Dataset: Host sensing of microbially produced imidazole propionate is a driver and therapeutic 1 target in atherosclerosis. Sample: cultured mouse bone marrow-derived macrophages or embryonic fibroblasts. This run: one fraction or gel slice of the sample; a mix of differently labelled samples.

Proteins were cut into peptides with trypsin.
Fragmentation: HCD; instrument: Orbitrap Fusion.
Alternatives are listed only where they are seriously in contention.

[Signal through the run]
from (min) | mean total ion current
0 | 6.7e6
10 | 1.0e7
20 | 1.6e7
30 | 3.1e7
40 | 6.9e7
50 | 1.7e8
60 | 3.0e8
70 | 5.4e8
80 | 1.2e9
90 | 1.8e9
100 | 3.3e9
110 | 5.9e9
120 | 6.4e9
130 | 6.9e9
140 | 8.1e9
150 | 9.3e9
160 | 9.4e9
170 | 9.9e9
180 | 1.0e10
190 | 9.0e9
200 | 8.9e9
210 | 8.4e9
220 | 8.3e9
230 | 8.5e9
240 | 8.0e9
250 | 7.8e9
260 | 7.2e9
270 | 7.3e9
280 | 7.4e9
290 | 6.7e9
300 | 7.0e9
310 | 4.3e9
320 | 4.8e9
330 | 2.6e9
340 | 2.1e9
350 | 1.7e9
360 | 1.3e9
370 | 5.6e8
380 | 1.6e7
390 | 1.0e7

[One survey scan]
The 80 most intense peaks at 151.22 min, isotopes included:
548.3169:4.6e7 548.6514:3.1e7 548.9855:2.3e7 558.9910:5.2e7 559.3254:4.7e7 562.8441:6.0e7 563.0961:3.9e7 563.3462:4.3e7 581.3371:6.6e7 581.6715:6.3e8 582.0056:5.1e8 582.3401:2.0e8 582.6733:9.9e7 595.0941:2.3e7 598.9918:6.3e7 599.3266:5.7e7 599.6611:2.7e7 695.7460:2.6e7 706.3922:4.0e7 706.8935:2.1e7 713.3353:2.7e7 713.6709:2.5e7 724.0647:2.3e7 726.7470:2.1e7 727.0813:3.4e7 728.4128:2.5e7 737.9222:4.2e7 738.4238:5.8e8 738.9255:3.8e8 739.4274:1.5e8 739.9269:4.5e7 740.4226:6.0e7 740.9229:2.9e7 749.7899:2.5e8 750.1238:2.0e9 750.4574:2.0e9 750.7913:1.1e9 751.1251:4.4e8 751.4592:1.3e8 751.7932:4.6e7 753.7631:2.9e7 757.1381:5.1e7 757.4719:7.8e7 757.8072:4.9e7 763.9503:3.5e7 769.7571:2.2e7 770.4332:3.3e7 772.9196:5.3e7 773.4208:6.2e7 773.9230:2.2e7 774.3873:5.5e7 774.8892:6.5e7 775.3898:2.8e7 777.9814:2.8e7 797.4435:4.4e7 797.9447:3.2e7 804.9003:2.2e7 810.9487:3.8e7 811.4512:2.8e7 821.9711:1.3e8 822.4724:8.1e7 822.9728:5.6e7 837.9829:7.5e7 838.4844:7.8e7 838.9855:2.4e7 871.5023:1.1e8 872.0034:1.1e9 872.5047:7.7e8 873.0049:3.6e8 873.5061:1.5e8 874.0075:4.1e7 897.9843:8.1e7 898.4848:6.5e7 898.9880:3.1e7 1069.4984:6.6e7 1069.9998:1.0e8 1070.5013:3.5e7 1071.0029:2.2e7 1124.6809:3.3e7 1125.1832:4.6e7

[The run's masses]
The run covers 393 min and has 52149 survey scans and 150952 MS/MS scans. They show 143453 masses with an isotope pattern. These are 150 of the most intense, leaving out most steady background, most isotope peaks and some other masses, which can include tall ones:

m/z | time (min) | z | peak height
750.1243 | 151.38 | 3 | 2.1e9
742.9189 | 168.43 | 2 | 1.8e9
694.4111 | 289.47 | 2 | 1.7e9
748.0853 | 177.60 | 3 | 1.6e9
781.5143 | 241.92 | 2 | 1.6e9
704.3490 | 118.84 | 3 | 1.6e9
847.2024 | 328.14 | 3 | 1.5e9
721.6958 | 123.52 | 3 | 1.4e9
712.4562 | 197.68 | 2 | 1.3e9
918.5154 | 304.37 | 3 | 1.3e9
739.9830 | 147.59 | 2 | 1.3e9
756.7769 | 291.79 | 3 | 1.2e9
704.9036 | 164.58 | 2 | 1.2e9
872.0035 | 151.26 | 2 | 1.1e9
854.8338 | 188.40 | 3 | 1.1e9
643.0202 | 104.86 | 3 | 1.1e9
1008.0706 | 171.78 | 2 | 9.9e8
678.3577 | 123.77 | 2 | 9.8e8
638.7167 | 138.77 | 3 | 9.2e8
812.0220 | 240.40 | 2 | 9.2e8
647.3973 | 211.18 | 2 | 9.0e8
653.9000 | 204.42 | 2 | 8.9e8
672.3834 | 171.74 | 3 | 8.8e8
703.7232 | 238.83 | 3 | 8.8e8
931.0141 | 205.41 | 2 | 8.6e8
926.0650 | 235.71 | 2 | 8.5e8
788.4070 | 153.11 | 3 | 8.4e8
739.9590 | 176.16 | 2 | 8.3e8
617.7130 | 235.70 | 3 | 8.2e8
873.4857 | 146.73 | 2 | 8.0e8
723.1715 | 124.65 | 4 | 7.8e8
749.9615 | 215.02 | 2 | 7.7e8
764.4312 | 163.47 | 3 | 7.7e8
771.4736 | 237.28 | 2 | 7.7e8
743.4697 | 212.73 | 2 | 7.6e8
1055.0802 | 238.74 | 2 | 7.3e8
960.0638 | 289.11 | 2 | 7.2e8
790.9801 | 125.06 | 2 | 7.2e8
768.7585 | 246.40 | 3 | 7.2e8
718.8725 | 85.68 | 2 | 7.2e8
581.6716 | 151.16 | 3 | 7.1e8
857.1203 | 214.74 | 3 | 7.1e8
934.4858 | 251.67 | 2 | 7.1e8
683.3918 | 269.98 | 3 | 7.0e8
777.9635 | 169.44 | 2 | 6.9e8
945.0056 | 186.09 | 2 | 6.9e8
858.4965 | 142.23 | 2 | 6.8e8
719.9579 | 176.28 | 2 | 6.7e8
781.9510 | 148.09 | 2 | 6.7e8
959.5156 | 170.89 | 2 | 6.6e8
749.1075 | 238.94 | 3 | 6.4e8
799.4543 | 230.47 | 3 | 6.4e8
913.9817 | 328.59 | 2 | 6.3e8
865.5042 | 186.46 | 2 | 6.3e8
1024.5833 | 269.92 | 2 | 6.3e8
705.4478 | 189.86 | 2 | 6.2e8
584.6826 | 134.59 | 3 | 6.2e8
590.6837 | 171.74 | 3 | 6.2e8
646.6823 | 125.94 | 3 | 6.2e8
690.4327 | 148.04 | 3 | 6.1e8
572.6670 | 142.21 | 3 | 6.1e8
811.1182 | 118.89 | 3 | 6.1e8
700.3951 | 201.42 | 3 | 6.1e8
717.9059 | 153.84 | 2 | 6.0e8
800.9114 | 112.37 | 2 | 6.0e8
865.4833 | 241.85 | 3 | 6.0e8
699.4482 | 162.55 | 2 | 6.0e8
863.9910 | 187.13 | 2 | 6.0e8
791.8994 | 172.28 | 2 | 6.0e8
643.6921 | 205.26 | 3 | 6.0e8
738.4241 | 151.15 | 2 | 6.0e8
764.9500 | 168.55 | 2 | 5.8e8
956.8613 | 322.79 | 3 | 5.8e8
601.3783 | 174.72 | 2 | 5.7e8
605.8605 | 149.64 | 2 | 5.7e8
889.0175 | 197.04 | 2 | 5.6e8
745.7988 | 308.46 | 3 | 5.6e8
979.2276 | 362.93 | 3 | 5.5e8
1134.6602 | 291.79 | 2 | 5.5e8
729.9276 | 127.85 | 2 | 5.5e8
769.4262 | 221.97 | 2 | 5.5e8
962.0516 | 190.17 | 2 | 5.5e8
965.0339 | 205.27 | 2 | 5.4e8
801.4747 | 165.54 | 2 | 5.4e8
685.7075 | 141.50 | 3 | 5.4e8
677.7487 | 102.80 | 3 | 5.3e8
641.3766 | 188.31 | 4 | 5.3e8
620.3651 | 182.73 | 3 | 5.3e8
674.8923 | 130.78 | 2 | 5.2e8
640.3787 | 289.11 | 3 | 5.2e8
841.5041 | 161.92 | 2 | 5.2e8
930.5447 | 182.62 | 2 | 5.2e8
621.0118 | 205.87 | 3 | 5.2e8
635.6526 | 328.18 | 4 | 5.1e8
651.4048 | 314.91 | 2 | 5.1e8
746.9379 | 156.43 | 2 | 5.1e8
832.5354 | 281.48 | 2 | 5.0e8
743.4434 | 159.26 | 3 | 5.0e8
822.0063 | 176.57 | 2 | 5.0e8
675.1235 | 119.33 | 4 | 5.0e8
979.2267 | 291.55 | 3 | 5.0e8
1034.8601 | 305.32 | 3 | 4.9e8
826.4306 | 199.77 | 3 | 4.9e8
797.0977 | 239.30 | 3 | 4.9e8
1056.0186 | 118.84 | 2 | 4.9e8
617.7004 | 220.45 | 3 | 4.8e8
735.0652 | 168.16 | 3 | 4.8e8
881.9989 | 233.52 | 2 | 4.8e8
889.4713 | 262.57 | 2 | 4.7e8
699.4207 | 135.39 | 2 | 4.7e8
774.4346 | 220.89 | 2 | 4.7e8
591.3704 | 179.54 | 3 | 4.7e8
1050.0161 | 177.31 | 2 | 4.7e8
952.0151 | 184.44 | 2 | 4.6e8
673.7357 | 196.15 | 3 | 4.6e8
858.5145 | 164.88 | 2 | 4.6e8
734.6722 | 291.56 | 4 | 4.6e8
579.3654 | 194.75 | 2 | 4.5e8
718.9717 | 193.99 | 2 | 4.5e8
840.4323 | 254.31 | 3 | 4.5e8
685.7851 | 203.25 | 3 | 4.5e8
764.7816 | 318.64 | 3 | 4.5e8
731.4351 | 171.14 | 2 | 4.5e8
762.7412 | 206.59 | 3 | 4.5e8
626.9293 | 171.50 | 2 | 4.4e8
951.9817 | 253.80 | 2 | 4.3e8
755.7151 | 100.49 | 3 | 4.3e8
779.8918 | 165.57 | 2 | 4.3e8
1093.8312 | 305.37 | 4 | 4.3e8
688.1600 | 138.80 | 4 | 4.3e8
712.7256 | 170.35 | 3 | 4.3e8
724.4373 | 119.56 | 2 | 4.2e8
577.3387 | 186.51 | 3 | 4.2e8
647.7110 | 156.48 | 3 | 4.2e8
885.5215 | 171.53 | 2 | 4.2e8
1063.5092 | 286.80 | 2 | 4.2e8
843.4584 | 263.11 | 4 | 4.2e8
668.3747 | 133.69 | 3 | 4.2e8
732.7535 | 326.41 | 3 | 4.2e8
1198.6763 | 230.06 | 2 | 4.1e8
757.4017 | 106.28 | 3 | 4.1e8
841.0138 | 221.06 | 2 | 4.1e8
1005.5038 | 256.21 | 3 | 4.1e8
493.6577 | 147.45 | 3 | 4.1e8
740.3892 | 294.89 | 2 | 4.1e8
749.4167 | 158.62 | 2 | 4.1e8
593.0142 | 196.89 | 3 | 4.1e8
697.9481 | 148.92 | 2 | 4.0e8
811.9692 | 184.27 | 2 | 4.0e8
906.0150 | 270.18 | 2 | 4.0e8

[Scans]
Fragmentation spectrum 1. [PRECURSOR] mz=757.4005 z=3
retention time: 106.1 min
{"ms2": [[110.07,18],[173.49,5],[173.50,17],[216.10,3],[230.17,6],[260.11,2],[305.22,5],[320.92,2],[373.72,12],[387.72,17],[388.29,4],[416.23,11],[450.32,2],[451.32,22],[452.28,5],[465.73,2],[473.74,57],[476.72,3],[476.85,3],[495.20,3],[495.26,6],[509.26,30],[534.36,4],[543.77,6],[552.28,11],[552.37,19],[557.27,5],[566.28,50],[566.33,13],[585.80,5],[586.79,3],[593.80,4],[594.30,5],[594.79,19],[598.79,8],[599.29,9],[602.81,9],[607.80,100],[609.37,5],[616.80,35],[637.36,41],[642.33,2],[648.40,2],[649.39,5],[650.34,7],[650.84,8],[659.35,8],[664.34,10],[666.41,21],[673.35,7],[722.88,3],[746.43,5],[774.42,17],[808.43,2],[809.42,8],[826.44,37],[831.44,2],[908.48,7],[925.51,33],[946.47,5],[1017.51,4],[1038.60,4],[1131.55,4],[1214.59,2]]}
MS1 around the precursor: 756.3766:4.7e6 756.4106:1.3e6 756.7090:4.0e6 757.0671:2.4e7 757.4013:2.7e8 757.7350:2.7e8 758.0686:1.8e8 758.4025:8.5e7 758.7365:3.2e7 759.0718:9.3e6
Likeliest peptide: [TMTpro]-FNAHGDANTIVC[Carbamidomethyl]NTK[TMTpro]
ID confidence: very strong
Lower-ranked matches: n/a
Assigned peaks:
607.80	b9-H2O^2
473.74	b6^2
566.28	b8^2
637.36	b3
826.44	y4
616.80	b9^2
925.51	y5
509.26	b7^2
451.32	y1
666.41	y3
552.37	y2
110.07	imm. H
387.72	b4^2
774.42	b4
566.33	b2
416.23	b5^2
664.34	b10-H2O^2
809.42	y4-NH3
673.35	b10^2
908.48	y5-NH3
305.22	cleaved tag
452.28	b1
649.39	y3-NH3
946.47	b6
746.43	a4
609.37	a3
557.27	b8-H2O^2
534.36	y2-H2O
1038.60	y6
1017.51	b7
1131.55	b8
216.10	internal NT
722.88	b11^2
808.43	y4-H2O
831.44	b5
1214.59	b9-H2O
648.40	y3-H2O
260.11	internal VC[Carbamidomethyl]

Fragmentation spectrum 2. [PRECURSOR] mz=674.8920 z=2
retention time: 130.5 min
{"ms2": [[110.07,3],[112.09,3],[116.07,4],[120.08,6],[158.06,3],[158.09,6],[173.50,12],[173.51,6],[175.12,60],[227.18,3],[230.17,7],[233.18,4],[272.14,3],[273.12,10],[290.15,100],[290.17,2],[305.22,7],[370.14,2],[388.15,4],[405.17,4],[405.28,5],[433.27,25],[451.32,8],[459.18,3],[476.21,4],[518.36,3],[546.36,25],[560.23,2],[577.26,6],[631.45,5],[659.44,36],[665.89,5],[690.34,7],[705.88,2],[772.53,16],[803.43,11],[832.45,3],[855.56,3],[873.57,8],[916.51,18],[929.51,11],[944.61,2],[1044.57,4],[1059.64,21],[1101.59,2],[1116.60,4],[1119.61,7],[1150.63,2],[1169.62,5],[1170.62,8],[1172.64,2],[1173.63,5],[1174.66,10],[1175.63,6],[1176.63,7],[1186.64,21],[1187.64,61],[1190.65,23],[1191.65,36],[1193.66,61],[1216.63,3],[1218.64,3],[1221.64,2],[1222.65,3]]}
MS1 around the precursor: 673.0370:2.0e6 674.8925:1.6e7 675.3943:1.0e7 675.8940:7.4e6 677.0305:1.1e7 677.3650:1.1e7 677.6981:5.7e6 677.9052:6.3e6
Likeliest peptide: [TMTpro]-QLLLTADDR
ID confidence: very strong
Lower-ranked matches: n/a
Assigned peaks:
290.15	y2
175.12	y1
659.44	b3
546.36	b2
433.27	b1
1059.64	b7
916.51	y8
772.53	b4
803.43	y7
273.12	y2-NH3
873.57	b5
690.34	y6
305.22	cleaved tag
158.09	y1-NH3
577.26	y5
405.28	a1
665.89	parent-H2O^2
631.45	a3
388.15	y3-NH3
405.17	y3
476.21	y4
272.14	y2-H2O
112.09	imm. R-NH3
227.18	internal LL
518.36	a2
855.56	b5-H2O
459.18	y4-NH3
944.61	b6
560.23	y5-NH3

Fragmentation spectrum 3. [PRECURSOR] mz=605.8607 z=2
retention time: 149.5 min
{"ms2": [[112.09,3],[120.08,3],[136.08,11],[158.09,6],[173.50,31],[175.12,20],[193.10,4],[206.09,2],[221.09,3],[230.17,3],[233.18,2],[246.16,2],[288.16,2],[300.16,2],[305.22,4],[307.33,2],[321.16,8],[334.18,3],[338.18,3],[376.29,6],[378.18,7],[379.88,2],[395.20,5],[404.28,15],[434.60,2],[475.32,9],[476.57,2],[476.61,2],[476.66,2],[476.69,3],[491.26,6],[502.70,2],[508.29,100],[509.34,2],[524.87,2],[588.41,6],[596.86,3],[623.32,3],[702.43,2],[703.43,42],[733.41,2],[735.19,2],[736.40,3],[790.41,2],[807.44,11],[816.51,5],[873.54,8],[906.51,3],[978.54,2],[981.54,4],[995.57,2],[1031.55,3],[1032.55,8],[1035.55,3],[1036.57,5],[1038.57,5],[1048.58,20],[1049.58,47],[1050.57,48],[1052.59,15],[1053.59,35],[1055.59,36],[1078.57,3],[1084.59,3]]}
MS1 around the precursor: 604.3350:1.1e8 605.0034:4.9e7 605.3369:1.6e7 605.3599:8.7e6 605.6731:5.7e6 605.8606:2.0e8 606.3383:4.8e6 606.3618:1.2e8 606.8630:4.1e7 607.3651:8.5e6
Likeliest peptide: [TMTpro]-VAIDLGYR
ID confidence: very strong
Lower-ranked matches: n/a
Assigned peaks:
508.29	y4
703.43	b4
175.12	y1
404.28	b1
136.08	imm. Y
807.44	y7
475.32	b2
321.16	y2-NH3
873.54	b6
378.18	y3-NH3
588.41	b3
376.29	a1
158.09	y1-NH3
491.26	y4-NH3
395.20	y3
816.51	b5
305.22	cleaved tag
193.10	internal GY-CO
338.18	y2
623.32	y5
221.09	internal GY
112.09	imm. R-NH3
596.86	parent-H2O^2
736.40	y6
334.18	internal LGY
300.16	internal AID
790.41	y7-NH3

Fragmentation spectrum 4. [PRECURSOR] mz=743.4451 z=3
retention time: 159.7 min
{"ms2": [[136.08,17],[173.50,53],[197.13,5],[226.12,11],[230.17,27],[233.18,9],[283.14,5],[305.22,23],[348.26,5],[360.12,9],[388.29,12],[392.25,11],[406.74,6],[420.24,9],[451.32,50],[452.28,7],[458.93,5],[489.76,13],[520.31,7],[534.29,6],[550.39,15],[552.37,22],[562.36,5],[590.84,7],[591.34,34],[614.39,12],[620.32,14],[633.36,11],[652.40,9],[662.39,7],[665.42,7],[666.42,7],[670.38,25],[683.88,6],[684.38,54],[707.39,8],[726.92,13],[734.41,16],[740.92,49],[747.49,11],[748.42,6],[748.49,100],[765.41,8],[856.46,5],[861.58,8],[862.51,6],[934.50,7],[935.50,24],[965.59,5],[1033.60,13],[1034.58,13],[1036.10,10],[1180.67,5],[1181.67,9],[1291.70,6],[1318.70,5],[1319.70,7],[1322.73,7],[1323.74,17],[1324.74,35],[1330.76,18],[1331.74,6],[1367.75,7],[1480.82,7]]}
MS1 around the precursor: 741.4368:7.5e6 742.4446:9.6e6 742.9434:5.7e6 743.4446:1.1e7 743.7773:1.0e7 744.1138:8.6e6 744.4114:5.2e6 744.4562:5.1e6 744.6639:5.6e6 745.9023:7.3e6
Likeliest peptide: [TMTpro]-AEDK[TMTpro]EWIPVTK[TMTpro]
ID confidence: very strong
Lower-ranked matches: n/a
Assigned peaks:
748.49	y4
684.38	b6^2
451.32	y1
740.92	b7^2
591.34	b5^2
305.22	cleaved tag
552.37	y2
620.32	b3
1181.67	b5
861.58	y5
1367.75	b6
862.51	y9^2
348.26	a1

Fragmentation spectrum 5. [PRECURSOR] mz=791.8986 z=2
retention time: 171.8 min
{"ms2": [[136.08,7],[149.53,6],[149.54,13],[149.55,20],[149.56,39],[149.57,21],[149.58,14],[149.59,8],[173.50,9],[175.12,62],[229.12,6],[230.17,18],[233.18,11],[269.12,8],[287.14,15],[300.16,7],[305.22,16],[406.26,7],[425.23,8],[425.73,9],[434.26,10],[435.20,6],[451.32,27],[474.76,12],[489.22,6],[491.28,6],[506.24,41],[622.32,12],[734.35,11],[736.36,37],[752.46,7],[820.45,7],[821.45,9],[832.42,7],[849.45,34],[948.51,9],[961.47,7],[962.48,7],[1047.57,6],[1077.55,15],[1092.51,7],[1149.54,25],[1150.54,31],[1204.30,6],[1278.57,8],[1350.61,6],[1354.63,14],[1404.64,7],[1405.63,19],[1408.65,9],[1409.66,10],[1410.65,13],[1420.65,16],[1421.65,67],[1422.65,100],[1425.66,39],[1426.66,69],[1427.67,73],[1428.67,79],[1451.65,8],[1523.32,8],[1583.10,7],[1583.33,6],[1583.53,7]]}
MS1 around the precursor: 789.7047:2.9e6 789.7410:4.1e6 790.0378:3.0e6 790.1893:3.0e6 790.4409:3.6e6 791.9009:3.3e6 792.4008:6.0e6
Likeliest peptide: [TMTpro]-EGMNIVEAMER
ID confidence: very strong
Lower-ranked matches: n/a
Assigned peaks:
175.12	y1
506.24	y4
736.36	b4
849.45	b5
1150.54	y10 iso1
1149.54	y10
305.22	cleaved tag
287.14	y2-NH3
1077.55	b7
622.32	b3
734.35	y6
434.26	b1
821.45	a5
948.51	b6
406.26	a1
962.48	y8 iso1
1092.51	y9
300.16	internal VEA
961.47	y8
832.42	b5-NH3
435.20	y3
489.22	y4-NH3
491.28	b2

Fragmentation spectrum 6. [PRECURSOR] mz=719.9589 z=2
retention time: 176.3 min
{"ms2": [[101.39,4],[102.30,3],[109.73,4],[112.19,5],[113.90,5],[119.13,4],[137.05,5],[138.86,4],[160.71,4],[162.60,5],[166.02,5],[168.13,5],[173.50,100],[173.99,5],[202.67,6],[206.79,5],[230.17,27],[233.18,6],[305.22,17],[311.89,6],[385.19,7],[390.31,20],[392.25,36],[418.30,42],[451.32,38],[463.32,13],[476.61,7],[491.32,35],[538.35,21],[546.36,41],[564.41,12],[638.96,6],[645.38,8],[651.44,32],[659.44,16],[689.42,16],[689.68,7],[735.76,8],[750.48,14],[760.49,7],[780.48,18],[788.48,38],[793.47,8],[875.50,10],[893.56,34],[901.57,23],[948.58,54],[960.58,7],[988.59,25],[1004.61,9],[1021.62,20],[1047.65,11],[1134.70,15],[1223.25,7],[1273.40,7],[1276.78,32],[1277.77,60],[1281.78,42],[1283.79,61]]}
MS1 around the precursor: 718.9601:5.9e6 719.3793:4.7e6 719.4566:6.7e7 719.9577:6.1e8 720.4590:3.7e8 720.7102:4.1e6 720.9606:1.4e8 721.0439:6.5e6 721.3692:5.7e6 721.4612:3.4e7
Likeliest peptide: [TMTpro]-LQLELSK[TMTpro]
ID confidence: very strong
Lower-ranked matches: n/a
Assigned peaks:
418.30	b1
546.36	b2
788.48	b4
451.32	y1
893.56	y5
651.44	y3
988.59	b6
901.57	b5
538.35	y2
390.31	a1
1021.62	y6
780.48	y4
305.22	cleaved tag
659.44	b3
1004.61	y6-NH3
760.49	a4

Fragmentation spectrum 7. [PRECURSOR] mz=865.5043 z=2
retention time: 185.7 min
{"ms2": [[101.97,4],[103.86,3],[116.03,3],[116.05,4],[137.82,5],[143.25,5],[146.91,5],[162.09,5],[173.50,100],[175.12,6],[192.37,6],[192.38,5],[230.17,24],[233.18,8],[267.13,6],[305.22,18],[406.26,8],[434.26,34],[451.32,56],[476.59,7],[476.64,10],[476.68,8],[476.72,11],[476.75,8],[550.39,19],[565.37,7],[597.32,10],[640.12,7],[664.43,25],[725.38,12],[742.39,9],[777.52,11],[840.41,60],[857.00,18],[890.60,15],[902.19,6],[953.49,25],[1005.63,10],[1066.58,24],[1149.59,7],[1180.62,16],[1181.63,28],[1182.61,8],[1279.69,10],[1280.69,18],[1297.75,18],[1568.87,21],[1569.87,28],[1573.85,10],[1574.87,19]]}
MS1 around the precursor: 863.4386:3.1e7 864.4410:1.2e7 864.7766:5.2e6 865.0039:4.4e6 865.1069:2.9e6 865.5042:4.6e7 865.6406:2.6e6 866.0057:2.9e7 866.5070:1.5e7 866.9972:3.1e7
Likeliest peptide: [TMTpro]-EYQDLLNVK[TMTpro]
ID confidence: very strong
Lower-ranked matches: n/a
Assigned peaks:
840.41	b4
451.32	y1
434.26	b1
953.49	b5
664.43	y3
1066.58	b6
550.39	y2
857.00	parent-NH3^2
305.22	cleaved tag
1180.62	b7
890.60	y5
725.38	b3
777.52	y4
1279.69	b8
597.32	b2
1005.63	y6
406.26	a1

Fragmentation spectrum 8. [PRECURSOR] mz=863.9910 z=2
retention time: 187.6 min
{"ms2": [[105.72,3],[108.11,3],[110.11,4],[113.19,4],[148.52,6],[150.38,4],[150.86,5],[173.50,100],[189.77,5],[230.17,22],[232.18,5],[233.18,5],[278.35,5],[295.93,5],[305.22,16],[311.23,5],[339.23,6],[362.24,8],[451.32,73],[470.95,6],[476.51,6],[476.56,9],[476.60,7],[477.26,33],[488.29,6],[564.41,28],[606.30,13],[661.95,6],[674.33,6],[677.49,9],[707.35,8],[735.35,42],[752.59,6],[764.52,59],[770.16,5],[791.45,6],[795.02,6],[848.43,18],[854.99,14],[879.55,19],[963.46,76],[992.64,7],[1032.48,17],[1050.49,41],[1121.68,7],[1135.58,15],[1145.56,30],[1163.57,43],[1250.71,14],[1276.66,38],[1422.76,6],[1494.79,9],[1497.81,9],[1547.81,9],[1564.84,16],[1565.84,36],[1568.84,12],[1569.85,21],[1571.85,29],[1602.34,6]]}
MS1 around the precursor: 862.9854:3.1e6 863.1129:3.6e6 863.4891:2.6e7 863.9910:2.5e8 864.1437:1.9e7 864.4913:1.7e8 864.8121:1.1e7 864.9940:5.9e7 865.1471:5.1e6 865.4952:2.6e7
Likeliest peptide: [TMTpro]-GDEELDSLIK[TMTpro]
ID confidence: very strong
Lower-ranked matches: n/a
Assigned peaks:
963.46	b6
451.32	y1
764.52	y4
1163.57	b8
735.35	b4
1050.49	b7
1276.66	b9
477.26	b2
1145.56	b8-H2O
564.41	y2
879.55	y5
848.43	b5
1032.48	b7-H2O
305.22	cleaved tag
1135.58	a8
854.99	parent-H2O^2
1250.71	y8
606.30	b3
677.49	y3
362.24	b1
707.35	a4
992.64	y6
1121.68	y7

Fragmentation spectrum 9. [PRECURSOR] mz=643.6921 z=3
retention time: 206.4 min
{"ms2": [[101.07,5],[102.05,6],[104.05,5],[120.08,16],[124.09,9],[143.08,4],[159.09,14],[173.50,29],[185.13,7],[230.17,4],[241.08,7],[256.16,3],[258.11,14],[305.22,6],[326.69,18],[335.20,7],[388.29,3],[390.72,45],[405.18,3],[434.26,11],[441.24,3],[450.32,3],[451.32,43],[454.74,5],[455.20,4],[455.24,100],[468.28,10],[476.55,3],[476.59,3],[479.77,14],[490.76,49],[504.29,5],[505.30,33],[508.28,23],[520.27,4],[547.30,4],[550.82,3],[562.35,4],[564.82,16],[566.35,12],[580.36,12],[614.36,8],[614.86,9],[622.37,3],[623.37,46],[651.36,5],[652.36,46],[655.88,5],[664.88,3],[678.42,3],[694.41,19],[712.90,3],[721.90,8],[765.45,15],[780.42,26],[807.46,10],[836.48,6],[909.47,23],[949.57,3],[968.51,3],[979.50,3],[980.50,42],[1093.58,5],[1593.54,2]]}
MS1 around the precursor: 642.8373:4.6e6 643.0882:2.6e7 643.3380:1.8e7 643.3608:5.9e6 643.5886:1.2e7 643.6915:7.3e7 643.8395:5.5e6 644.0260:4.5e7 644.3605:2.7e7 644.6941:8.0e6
Likeliest peptide: [TMTpro]-EAFQEALAAAGDK[TMTpro]
ID confidence: very strong
Lower-ranked matches: n/a
Assigned peaks:
623.37	y3
652.36	b3
451.32	y1
980.50	b6
505.30	b2
780.42	b4
909.47	b5
694.41	y4
120.08	imm. F
765.45	y5
258.11	internal QE
566.35	y2
434.26	b1
185.13	internal AL
836.48	y6
102.05	imm. E
305.22	cleaved tag
1093.58	b7
101.07	imm. Q
143.08	internal AA
256.16	internal ALA
405.18	internal FQE
949.57	y7

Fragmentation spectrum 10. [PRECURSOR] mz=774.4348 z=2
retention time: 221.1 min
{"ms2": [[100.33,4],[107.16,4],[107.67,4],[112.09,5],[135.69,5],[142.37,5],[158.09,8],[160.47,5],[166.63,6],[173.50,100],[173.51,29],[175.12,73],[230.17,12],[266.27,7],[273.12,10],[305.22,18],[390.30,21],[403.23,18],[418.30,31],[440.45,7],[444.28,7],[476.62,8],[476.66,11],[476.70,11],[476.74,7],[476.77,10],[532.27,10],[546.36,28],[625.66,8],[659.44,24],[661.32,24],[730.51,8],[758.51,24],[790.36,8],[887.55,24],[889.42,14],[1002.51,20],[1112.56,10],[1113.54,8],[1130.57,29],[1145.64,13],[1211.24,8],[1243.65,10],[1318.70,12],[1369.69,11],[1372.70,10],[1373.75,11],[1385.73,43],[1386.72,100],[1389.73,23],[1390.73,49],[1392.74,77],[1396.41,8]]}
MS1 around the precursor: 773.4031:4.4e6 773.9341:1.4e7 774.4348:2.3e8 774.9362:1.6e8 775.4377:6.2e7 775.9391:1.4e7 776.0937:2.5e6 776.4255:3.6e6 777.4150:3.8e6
Likeliest peptide: [TMTpro]-IQLVEEELDR
ID confidence: very strong
Lower-ranked matches: n/a
Assigned peaks:
175.12	y1
418.30	b1
1130.57	y9
546.36	b2
659.44	b3
661.32	y5
887.55	b5
758.51	b4
390.30	a1
1002.51	y8
403.23	y3
305.22	cleaved tag
889.42	y7
1145.64	b7
1373.75	b9
532.27	y4
1112.56	y9-H2O
273.12	y2-NH3
730.51	a4
1113.54	y9-NH3
158.09	y1-NH3
790.36	y6
112.09	imm. R-NH3

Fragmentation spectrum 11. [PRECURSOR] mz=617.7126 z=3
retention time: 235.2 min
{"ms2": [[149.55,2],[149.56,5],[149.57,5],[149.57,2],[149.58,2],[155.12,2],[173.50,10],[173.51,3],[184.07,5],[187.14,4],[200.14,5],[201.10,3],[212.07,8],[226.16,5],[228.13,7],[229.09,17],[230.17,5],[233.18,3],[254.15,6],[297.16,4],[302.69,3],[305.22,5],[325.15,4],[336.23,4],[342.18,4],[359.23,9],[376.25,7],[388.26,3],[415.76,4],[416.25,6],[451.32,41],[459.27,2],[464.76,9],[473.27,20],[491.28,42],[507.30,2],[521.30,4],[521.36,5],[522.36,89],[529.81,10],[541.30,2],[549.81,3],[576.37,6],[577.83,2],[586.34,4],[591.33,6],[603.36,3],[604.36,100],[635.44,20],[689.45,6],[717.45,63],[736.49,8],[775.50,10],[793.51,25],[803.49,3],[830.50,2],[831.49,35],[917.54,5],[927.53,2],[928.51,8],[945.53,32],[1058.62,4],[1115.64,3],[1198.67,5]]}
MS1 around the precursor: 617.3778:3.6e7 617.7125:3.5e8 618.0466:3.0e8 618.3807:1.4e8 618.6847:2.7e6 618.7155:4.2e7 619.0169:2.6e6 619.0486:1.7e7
Likeliest peptide: [TMTpro]-ADLINNLGTIAK[TMTpro]
ID confidence: very strong
Lower-ranked matches: n/a
Assigned peaks:
604.36	b3
522.36	y2
717.45	b4
491.28	b2
451.32	y1
831.49	b5
945.53	b6
793.51	y5
473.27	b2-H2O
635.44	y3
229.09	internal NN
775.50	y5-H2O
928.51	b6-NH3
736.49	y4
228.13	internal IN
376.25	b1
689.45	a4
576.37	a3
305.22	cleaved tag
1198.67	b9-H2O
917.54	a6
200.14	internal IN-CO
1058.62	b7
342.18	internal INN
201.10	internal NN-CO
1115.64	b8
803.49	a5
388.26	y5-H2O^2
927.53	b6-H2O

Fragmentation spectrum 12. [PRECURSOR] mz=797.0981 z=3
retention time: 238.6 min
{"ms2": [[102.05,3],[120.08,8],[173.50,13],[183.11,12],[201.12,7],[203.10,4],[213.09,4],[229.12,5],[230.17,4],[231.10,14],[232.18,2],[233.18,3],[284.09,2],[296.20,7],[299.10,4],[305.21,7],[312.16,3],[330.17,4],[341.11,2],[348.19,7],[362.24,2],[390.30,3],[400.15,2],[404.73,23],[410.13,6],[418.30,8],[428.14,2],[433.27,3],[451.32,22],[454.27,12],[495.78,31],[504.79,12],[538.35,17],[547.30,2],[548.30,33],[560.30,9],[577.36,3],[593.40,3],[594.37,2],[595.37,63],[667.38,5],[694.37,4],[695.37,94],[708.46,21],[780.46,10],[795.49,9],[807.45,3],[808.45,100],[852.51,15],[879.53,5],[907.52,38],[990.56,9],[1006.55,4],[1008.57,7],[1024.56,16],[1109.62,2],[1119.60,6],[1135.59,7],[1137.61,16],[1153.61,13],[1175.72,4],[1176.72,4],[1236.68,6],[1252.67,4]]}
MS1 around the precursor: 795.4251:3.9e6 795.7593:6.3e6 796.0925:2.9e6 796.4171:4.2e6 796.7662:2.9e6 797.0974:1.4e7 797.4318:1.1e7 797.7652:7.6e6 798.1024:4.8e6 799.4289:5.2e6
Likeliest peptide: [TMTpro]-GADFLVTEVEN[Deamidated]GGSLGSK[TMTpro]
ID confidence: very strong
Lower-ranked matches: n/a
Assigned peaks:
808.45	b5
695.37	b4
595.37	y3
907.52	b6
548.30	b3
451.32	y1
708.46	y4
538.35	y2
1137.61	b8
1024.56	y8
852.51	y6
231.10	internal TE
1153.61	y9
183.11	internal VT-H2O
780.46	a5
795.49	y5
990.56	b7-H2O
120.08	imm. F
305.21	cleaved tag
1135.59	y9-H2O
1008.57	b7
201.12	internal VT
1236.68	b9
1119.60	b8-H2O
229.12	internal EV
667.38	a4
879.53	a6
330.17	internal VTE
203.10	internal TE-CO
213.09	internal TE-H2O
1006.55	y8-H2O
1252.67	y10
312.16	internal VTE-H2O
433.27	b2
577.36	y3-H2O
102.05	imm. E
362.24	b1
1109.62	a8

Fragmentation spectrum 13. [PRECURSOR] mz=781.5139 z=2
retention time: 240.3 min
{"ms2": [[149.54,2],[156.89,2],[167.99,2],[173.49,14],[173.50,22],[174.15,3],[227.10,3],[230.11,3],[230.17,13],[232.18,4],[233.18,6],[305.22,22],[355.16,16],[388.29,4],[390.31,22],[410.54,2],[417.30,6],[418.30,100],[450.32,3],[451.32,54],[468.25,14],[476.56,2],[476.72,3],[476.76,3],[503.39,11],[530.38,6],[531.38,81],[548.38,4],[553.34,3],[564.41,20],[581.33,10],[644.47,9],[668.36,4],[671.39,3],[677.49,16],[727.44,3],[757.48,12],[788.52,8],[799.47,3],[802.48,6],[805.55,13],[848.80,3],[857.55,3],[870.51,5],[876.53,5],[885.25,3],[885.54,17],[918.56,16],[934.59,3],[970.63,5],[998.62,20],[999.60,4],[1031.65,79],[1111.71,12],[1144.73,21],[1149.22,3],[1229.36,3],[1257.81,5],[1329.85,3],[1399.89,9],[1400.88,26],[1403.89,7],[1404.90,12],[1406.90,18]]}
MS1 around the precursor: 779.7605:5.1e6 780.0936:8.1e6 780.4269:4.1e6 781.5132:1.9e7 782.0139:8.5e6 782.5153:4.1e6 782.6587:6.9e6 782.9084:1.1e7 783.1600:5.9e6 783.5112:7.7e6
Likeliest peptide: [TMTpro]-LLPEQLIK[TMTpro]
ID confidence: very strong
Lower-ranked matches: n/a
Assigned peaks:
418.30	b1
531.38	b2
1031.65	y6
451.32	y1
390.31	a1
305.22	cleaved tag
1144.73	y7
564.41	y2
998.62	b6
885.54	b5
355.16	internal PEQ
677.49	y3
468.25	internal LPEQ
805.55	y4
757.48	b4
1111.71	b7
503.39	a2
581.33	internal PEQLI
788.52	y4-NH3
970.63	a6
227.10	internal PE
934.59	y5
857.55	a5

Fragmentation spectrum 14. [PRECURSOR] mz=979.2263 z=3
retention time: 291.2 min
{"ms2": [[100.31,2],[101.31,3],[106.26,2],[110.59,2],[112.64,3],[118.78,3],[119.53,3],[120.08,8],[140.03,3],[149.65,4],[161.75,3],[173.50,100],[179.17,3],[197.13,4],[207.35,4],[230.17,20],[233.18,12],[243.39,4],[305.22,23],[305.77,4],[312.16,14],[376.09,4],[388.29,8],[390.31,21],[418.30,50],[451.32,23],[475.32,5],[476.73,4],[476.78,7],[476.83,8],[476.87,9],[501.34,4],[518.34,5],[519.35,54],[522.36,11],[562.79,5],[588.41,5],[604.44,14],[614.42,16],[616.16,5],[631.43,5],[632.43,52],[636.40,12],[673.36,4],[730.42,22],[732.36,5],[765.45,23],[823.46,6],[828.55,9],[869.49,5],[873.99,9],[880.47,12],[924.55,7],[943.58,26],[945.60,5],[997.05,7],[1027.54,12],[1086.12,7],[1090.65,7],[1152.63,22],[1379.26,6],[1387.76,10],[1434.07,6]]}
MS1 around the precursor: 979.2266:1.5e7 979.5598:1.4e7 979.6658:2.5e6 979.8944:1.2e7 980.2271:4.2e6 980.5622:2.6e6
Likeliest peptide: [TMTpro]-ITLPVDFVTADK[TMTpro]FDENAK[TMTpro]
ID confidence: very strong
Lower-ranked matches: n/a
Assigned peaks:
519.35	b2
632.43	b3
418.30	b1
943.58	b6
451.32	y1
305.22	cleaved tag
765.45	y4
730.42	y7^2
1152.63	y15^2
390.31	a1
614.42	b3-H2O
604.44	a3
312.16	internal PVD
1027.54	y6
880.47	y5
636.40	y3
522.36	y2
828.55	b5
873.99	y10^2
120.08	imm. F
997.05	y12^2
1086.12	b14^2
1090.65	b7
823.46	y9^2
501.34	b2-H2O
197.13	internal PV

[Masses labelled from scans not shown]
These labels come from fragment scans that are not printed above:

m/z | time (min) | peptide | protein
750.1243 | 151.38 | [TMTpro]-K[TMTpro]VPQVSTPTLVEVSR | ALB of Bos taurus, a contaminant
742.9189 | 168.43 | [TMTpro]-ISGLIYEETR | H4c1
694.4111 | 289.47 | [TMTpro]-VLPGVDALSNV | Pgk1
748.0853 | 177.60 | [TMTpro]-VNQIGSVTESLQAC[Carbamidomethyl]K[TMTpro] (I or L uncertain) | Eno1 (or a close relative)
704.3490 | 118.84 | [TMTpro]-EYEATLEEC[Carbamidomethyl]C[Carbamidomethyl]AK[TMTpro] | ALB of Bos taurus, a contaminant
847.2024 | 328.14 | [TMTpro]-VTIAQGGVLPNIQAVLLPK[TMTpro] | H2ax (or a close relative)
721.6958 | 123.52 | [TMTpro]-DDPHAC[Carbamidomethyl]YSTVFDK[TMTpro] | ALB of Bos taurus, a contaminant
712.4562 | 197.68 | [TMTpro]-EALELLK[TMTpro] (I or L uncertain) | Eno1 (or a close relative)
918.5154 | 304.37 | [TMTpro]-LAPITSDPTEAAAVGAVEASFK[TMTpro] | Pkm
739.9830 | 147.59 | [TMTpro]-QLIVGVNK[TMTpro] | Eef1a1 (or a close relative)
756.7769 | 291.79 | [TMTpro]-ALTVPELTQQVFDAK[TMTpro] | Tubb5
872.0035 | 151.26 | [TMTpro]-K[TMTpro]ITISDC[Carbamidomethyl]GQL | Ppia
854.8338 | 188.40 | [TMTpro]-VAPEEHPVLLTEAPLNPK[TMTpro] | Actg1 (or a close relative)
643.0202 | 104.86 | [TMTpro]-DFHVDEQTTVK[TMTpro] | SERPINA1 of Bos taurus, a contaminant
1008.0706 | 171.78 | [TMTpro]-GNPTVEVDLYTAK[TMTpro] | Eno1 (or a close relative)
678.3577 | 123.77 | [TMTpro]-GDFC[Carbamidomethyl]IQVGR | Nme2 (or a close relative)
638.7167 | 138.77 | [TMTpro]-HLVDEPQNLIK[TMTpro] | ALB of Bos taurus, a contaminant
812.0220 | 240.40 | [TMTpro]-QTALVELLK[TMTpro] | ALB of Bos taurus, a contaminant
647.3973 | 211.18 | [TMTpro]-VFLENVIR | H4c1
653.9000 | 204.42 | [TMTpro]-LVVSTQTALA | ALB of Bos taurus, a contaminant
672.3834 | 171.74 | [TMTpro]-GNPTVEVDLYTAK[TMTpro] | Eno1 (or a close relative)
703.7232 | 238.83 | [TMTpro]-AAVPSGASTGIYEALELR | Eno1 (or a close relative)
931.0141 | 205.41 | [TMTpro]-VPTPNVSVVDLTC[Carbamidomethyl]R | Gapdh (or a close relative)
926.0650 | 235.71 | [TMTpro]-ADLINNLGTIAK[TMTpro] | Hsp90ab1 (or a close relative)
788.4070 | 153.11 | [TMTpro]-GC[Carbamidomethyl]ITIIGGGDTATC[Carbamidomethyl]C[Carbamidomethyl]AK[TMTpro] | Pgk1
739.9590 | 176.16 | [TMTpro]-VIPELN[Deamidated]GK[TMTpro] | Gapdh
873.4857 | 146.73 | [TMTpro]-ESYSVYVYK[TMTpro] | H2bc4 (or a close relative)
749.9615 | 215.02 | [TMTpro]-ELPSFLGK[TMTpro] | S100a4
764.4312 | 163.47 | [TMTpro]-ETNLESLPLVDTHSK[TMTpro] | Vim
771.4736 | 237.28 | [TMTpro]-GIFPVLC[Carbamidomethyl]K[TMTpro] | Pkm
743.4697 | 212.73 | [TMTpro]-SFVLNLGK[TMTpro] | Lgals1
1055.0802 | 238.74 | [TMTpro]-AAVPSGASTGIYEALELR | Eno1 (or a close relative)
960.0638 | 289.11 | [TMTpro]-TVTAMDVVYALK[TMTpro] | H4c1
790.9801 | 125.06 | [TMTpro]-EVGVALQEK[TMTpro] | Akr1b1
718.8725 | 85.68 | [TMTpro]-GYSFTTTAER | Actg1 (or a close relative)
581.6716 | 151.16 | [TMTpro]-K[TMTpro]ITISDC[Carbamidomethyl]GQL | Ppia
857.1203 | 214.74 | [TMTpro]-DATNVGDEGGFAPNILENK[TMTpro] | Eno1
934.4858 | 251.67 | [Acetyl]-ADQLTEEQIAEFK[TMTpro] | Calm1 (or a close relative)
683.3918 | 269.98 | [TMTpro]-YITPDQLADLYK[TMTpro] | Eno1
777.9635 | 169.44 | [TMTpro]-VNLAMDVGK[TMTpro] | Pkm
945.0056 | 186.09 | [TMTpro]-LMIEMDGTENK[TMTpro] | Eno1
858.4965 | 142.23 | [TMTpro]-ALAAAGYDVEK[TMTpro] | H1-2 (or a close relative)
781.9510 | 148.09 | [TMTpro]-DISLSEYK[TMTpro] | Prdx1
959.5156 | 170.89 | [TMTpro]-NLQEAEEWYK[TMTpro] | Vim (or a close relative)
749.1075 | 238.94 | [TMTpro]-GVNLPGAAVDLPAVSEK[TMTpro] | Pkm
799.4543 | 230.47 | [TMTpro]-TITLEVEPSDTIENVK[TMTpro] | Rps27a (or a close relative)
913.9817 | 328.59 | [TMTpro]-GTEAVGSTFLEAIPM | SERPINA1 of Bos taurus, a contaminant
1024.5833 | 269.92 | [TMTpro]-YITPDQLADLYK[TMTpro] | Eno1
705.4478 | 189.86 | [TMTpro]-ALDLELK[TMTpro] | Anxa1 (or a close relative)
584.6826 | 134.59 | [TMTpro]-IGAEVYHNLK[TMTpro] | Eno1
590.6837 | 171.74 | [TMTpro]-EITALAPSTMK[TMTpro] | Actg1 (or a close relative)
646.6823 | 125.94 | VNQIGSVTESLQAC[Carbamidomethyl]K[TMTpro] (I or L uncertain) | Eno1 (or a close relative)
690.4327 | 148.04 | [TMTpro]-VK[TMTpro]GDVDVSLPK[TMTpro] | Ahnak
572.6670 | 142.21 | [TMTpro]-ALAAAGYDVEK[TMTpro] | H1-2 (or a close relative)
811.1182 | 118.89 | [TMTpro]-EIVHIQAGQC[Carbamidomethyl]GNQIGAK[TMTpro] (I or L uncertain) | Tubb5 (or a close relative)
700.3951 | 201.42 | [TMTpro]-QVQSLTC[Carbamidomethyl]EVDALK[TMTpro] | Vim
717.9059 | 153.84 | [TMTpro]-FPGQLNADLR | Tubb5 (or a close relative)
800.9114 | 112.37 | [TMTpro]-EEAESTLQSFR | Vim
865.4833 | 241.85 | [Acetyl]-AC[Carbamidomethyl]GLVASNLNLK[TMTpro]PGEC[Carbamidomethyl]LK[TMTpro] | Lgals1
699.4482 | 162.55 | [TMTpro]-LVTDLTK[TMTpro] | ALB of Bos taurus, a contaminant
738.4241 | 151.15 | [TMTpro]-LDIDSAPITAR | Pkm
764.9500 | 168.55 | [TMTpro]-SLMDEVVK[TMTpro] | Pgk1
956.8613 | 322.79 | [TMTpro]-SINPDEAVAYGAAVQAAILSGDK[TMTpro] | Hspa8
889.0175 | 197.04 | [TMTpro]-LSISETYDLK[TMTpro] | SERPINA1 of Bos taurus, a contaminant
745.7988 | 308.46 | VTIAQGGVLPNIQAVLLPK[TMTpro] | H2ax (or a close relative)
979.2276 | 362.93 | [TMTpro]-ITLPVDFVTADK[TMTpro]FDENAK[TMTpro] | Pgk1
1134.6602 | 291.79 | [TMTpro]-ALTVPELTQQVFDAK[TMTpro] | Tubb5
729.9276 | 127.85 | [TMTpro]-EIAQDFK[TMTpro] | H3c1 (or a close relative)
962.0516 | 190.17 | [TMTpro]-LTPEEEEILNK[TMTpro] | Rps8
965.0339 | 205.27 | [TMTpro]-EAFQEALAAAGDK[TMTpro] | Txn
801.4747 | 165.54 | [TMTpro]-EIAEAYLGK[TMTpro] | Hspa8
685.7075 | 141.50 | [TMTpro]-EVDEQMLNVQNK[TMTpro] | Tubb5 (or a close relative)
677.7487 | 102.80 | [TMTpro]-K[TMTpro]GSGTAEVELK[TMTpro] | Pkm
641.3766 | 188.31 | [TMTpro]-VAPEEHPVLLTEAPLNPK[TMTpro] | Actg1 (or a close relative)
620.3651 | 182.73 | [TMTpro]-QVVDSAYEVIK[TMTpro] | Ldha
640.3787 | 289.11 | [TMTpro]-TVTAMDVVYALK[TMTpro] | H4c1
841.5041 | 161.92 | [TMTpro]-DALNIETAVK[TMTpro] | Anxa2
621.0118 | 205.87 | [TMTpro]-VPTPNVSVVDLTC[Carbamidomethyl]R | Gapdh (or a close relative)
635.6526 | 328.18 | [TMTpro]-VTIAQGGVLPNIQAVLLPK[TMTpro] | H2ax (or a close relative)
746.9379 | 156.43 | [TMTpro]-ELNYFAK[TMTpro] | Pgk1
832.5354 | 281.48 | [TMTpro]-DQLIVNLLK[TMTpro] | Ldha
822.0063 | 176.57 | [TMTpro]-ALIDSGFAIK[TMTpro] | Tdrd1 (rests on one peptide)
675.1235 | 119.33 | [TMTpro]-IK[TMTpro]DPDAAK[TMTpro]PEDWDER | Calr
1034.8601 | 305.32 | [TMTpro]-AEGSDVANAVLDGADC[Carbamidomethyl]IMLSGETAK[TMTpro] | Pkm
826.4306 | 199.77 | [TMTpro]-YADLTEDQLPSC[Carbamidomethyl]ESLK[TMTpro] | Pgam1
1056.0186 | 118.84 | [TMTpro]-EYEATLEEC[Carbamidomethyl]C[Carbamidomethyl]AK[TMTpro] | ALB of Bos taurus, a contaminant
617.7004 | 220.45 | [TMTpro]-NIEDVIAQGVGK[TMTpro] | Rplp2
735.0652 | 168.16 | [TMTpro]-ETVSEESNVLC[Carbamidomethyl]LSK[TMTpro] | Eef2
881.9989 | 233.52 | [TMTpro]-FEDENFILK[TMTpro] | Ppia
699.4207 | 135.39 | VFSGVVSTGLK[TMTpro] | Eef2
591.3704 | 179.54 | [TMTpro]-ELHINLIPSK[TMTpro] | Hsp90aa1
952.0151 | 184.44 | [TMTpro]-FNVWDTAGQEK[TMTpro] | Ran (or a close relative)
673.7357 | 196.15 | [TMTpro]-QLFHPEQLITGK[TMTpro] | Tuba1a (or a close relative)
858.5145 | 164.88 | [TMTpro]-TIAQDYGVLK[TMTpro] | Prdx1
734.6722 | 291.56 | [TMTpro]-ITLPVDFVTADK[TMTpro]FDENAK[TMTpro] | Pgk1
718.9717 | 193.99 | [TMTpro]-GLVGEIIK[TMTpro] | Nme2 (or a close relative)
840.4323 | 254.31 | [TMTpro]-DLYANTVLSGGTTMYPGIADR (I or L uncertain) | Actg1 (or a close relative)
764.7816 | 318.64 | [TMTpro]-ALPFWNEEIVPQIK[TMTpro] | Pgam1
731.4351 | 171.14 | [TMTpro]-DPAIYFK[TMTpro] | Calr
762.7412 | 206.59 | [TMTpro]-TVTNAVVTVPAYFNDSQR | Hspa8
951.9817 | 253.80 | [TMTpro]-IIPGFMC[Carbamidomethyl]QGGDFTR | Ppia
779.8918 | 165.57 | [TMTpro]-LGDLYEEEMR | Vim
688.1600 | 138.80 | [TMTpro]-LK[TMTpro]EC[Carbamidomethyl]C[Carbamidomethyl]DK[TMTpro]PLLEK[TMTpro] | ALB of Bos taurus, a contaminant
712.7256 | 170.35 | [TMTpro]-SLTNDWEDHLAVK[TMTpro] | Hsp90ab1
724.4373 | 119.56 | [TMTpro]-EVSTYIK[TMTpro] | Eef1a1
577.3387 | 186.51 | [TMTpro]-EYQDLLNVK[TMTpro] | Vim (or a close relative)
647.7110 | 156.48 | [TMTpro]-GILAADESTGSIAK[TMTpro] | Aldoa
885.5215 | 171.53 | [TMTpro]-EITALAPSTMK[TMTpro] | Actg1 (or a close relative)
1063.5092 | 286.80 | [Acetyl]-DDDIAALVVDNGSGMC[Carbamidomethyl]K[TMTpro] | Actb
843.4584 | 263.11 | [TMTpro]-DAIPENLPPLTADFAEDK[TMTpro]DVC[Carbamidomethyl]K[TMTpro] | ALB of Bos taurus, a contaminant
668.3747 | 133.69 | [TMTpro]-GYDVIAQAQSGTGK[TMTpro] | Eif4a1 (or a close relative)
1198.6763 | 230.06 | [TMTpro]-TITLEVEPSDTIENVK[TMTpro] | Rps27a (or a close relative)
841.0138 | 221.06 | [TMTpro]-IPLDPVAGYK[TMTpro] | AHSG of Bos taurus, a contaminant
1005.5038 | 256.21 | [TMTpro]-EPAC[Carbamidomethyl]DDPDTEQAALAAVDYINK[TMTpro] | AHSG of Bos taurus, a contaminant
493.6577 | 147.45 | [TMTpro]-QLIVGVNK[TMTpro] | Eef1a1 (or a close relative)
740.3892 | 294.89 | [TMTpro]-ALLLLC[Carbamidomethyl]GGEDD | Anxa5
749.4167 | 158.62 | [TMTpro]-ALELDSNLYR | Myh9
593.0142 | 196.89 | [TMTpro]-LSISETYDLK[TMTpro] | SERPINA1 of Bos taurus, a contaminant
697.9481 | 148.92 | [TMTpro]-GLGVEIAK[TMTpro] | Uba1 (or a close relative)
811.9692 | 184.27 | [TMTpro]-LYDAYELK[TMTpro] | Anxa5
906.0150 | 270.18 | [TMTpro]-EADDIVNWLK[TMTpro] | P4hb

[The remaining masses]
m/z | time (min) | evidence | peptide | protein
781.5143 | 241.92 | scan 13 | [TMTpro]-LLPEQLIK[TMTpro] | Nup205
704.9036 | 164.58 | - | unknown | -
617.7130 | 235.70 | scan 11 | [TMTpro]-ADLINNLGTIAK[TMTpro] | Hsp90ab1 (or a close relative)
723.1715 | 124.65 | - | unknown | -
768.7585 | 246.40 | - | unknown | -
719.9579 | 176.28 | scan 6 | [TMTpro]-LQLELSK[TMTpro] | Lmna
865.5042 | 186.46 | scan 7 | [TMTpro]-EYQDLLNVK[TMTpro] | Vim (or a close relative)
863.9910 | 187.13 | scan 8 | [TMTpro]-GDEELDSLIK[TMTpro] | H2az1 (or a close relative)
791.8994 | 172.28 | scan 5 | [TMTpro]-EGMNIVEAMER | Ppia
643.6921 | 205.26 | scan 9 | [TMTpro]-EAFQEALAAAGDK[TMTpro] | Txn
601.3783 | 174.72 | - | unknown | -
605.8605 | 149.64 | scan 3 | [TMTpro]-VAIDLGYR | Akr1b1
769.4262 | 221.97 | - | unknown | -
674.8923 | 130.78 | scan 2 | [TMTpro]-QLLLTADDR | Aldoa
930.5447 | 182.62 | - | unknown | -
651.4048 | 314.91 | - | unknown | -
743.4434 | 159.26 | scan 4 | [TMTpro]-AEDK[TMTpro]EWIPVTK[TMTpro] | Rps2
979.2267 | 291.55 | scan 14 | [TMTpro]-ITLPVDFVTADK[TMTpro]FDENAK[TMTpro] | Pgk1
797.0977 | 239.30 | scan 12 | [TMTpro]-GADFLVTEVEN[Deamidated]GGSLGSK[TMTpro] | Pkm
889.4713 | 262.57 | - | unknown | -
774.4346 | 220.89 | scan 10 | [TMTpro]-IQLVEEELDR | Tpm1 (or a close relative)
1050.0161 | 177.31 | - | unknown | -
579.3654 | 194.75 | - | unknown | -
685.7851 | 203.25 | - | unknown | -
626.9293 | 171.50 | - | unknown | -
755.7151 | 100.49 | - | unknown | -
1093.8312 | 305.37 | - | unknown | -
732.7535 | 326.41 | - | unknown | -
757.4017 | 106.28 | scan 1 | [TMTpro]-FNAHGDANTIVC[Carbamidomethyl]NTK[TMTpro] | Lgals1

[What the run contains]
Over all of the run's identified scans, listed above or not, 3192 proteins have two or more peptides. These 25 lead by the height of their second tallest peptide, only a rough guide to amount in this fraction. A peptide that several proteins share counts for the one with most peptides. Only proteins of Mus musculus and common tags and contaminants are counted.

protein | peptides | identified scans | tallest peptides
Albumin (ALB, P02769, Bos taurus), a common contaminant | 69 | 449 | 2.1e9 1.7e9 1.6e9
Alpha-enolase (Eno1, P17182) | 48 | 873 | 1.6e9 1.3e9 9.9e8
Actin, cytoplasmic 2 (Actg1, P63260) | 45 | 920 | 1.6e9 1.2e9 1.1e9
Pyruvate kinase PKM (Pkm, P52480) | 52 | 674 | 1.3e9 9.1e8 7.7e8
Histone H4 (H4c1, P62806) | 16 | 185 | 1.8e9 9.0e8 8.0e8
Phosphoglycerate kinase 1 (Pgk1, P09411) | 39 | 357 | 1.7e9 8.4e8 5.8e8
Glyceraldehyde-3-phosphate dehydrogenase (Gapdh, P16858) | 38 | 250 | 8.6e8 8.3e8 3.9e8
Heat shock protein HSP 90-beta (Hsp90ab1, P11499) | 57 | 284 | 8.5e8 7.8e8 6.9e8
Heat shock cognate 71 kDa protein (Hspa8, P63017) | 46 | 385 | 1.0e9 7.3e8 5.8e8
Elongation factor 1-alpha 1 (Eef1a1, P10126) | 47 | 239 | 1.3e9 6.9e8 5.7e8
Vimentin (Vim, P20152) | 45 | 292 | 7.7e8 6.6e8 6.3e8
Alpha-1-antiproteinase (SERPINA1, P34955, Bos taurus), a common contaminant | 34 | 186 | 1.1e9 6.3e8 5.6e8
Tubulin beta-5 chain (Tubb5, P99024) | 36 | 283 | 1.2e9 6.1e8 6.0e8
L-lactate dehydrogenase A chain (Ldha, P06151) | 27 | 155 | 6.1e8 6.1e8 5.0e8
Galectin-1 (Lgals1, P16045) | 22 | 294 | 7.6e8 6.0e8 4.1e8
Peptidyl-prolyl cis-trans isomerase A (Ppia, P17742) | 19 | 197 | 1.1e9 6.0e8 4.8e8
Aldo-keto reductase family 1 member B1 (Akr1b1, P45376) | 21 | 101 | 7.2e8 5.7e8 3.3e8
Peroxiredoxin-1 (Prdx1, P35700) | 14 | 75 | 6.7e8 5.6e8 4.6e8
Tubulin alpha-1A chain (Tuba1a, P68369) (or a close relative) | 27 | 285 | 5.4e8 5.0e8 4.9e8
Elongation factor 2 (Eef2, P58252) | 60 | 280 | 4.8e8 4.7e8 3.8e8
Calreticulin (Calr, P14211) | 22 | 118 | 5.0e8 4.5e8 3.6e8
Phosphoglycerate mutase 1 (Pgam1, Q9DBJ1) | 21 | 109 | 4.9e8 4.5e8 1.4e8
Nucleoside diphosphate kinase B (Nme2, Q01768) | 16 | 72 | 9.8e8 4.5e8 3.0e8
Fructose-bisphosphate aldolase A (Aldoa, P05064) | 27 | 144 | 5.2e8 4.2e8 2.2e8
Histone H3.1 (H3c1, P68433) (or a close relative) | 5 | 22 | 5.5e8 4.2e8 7.0e7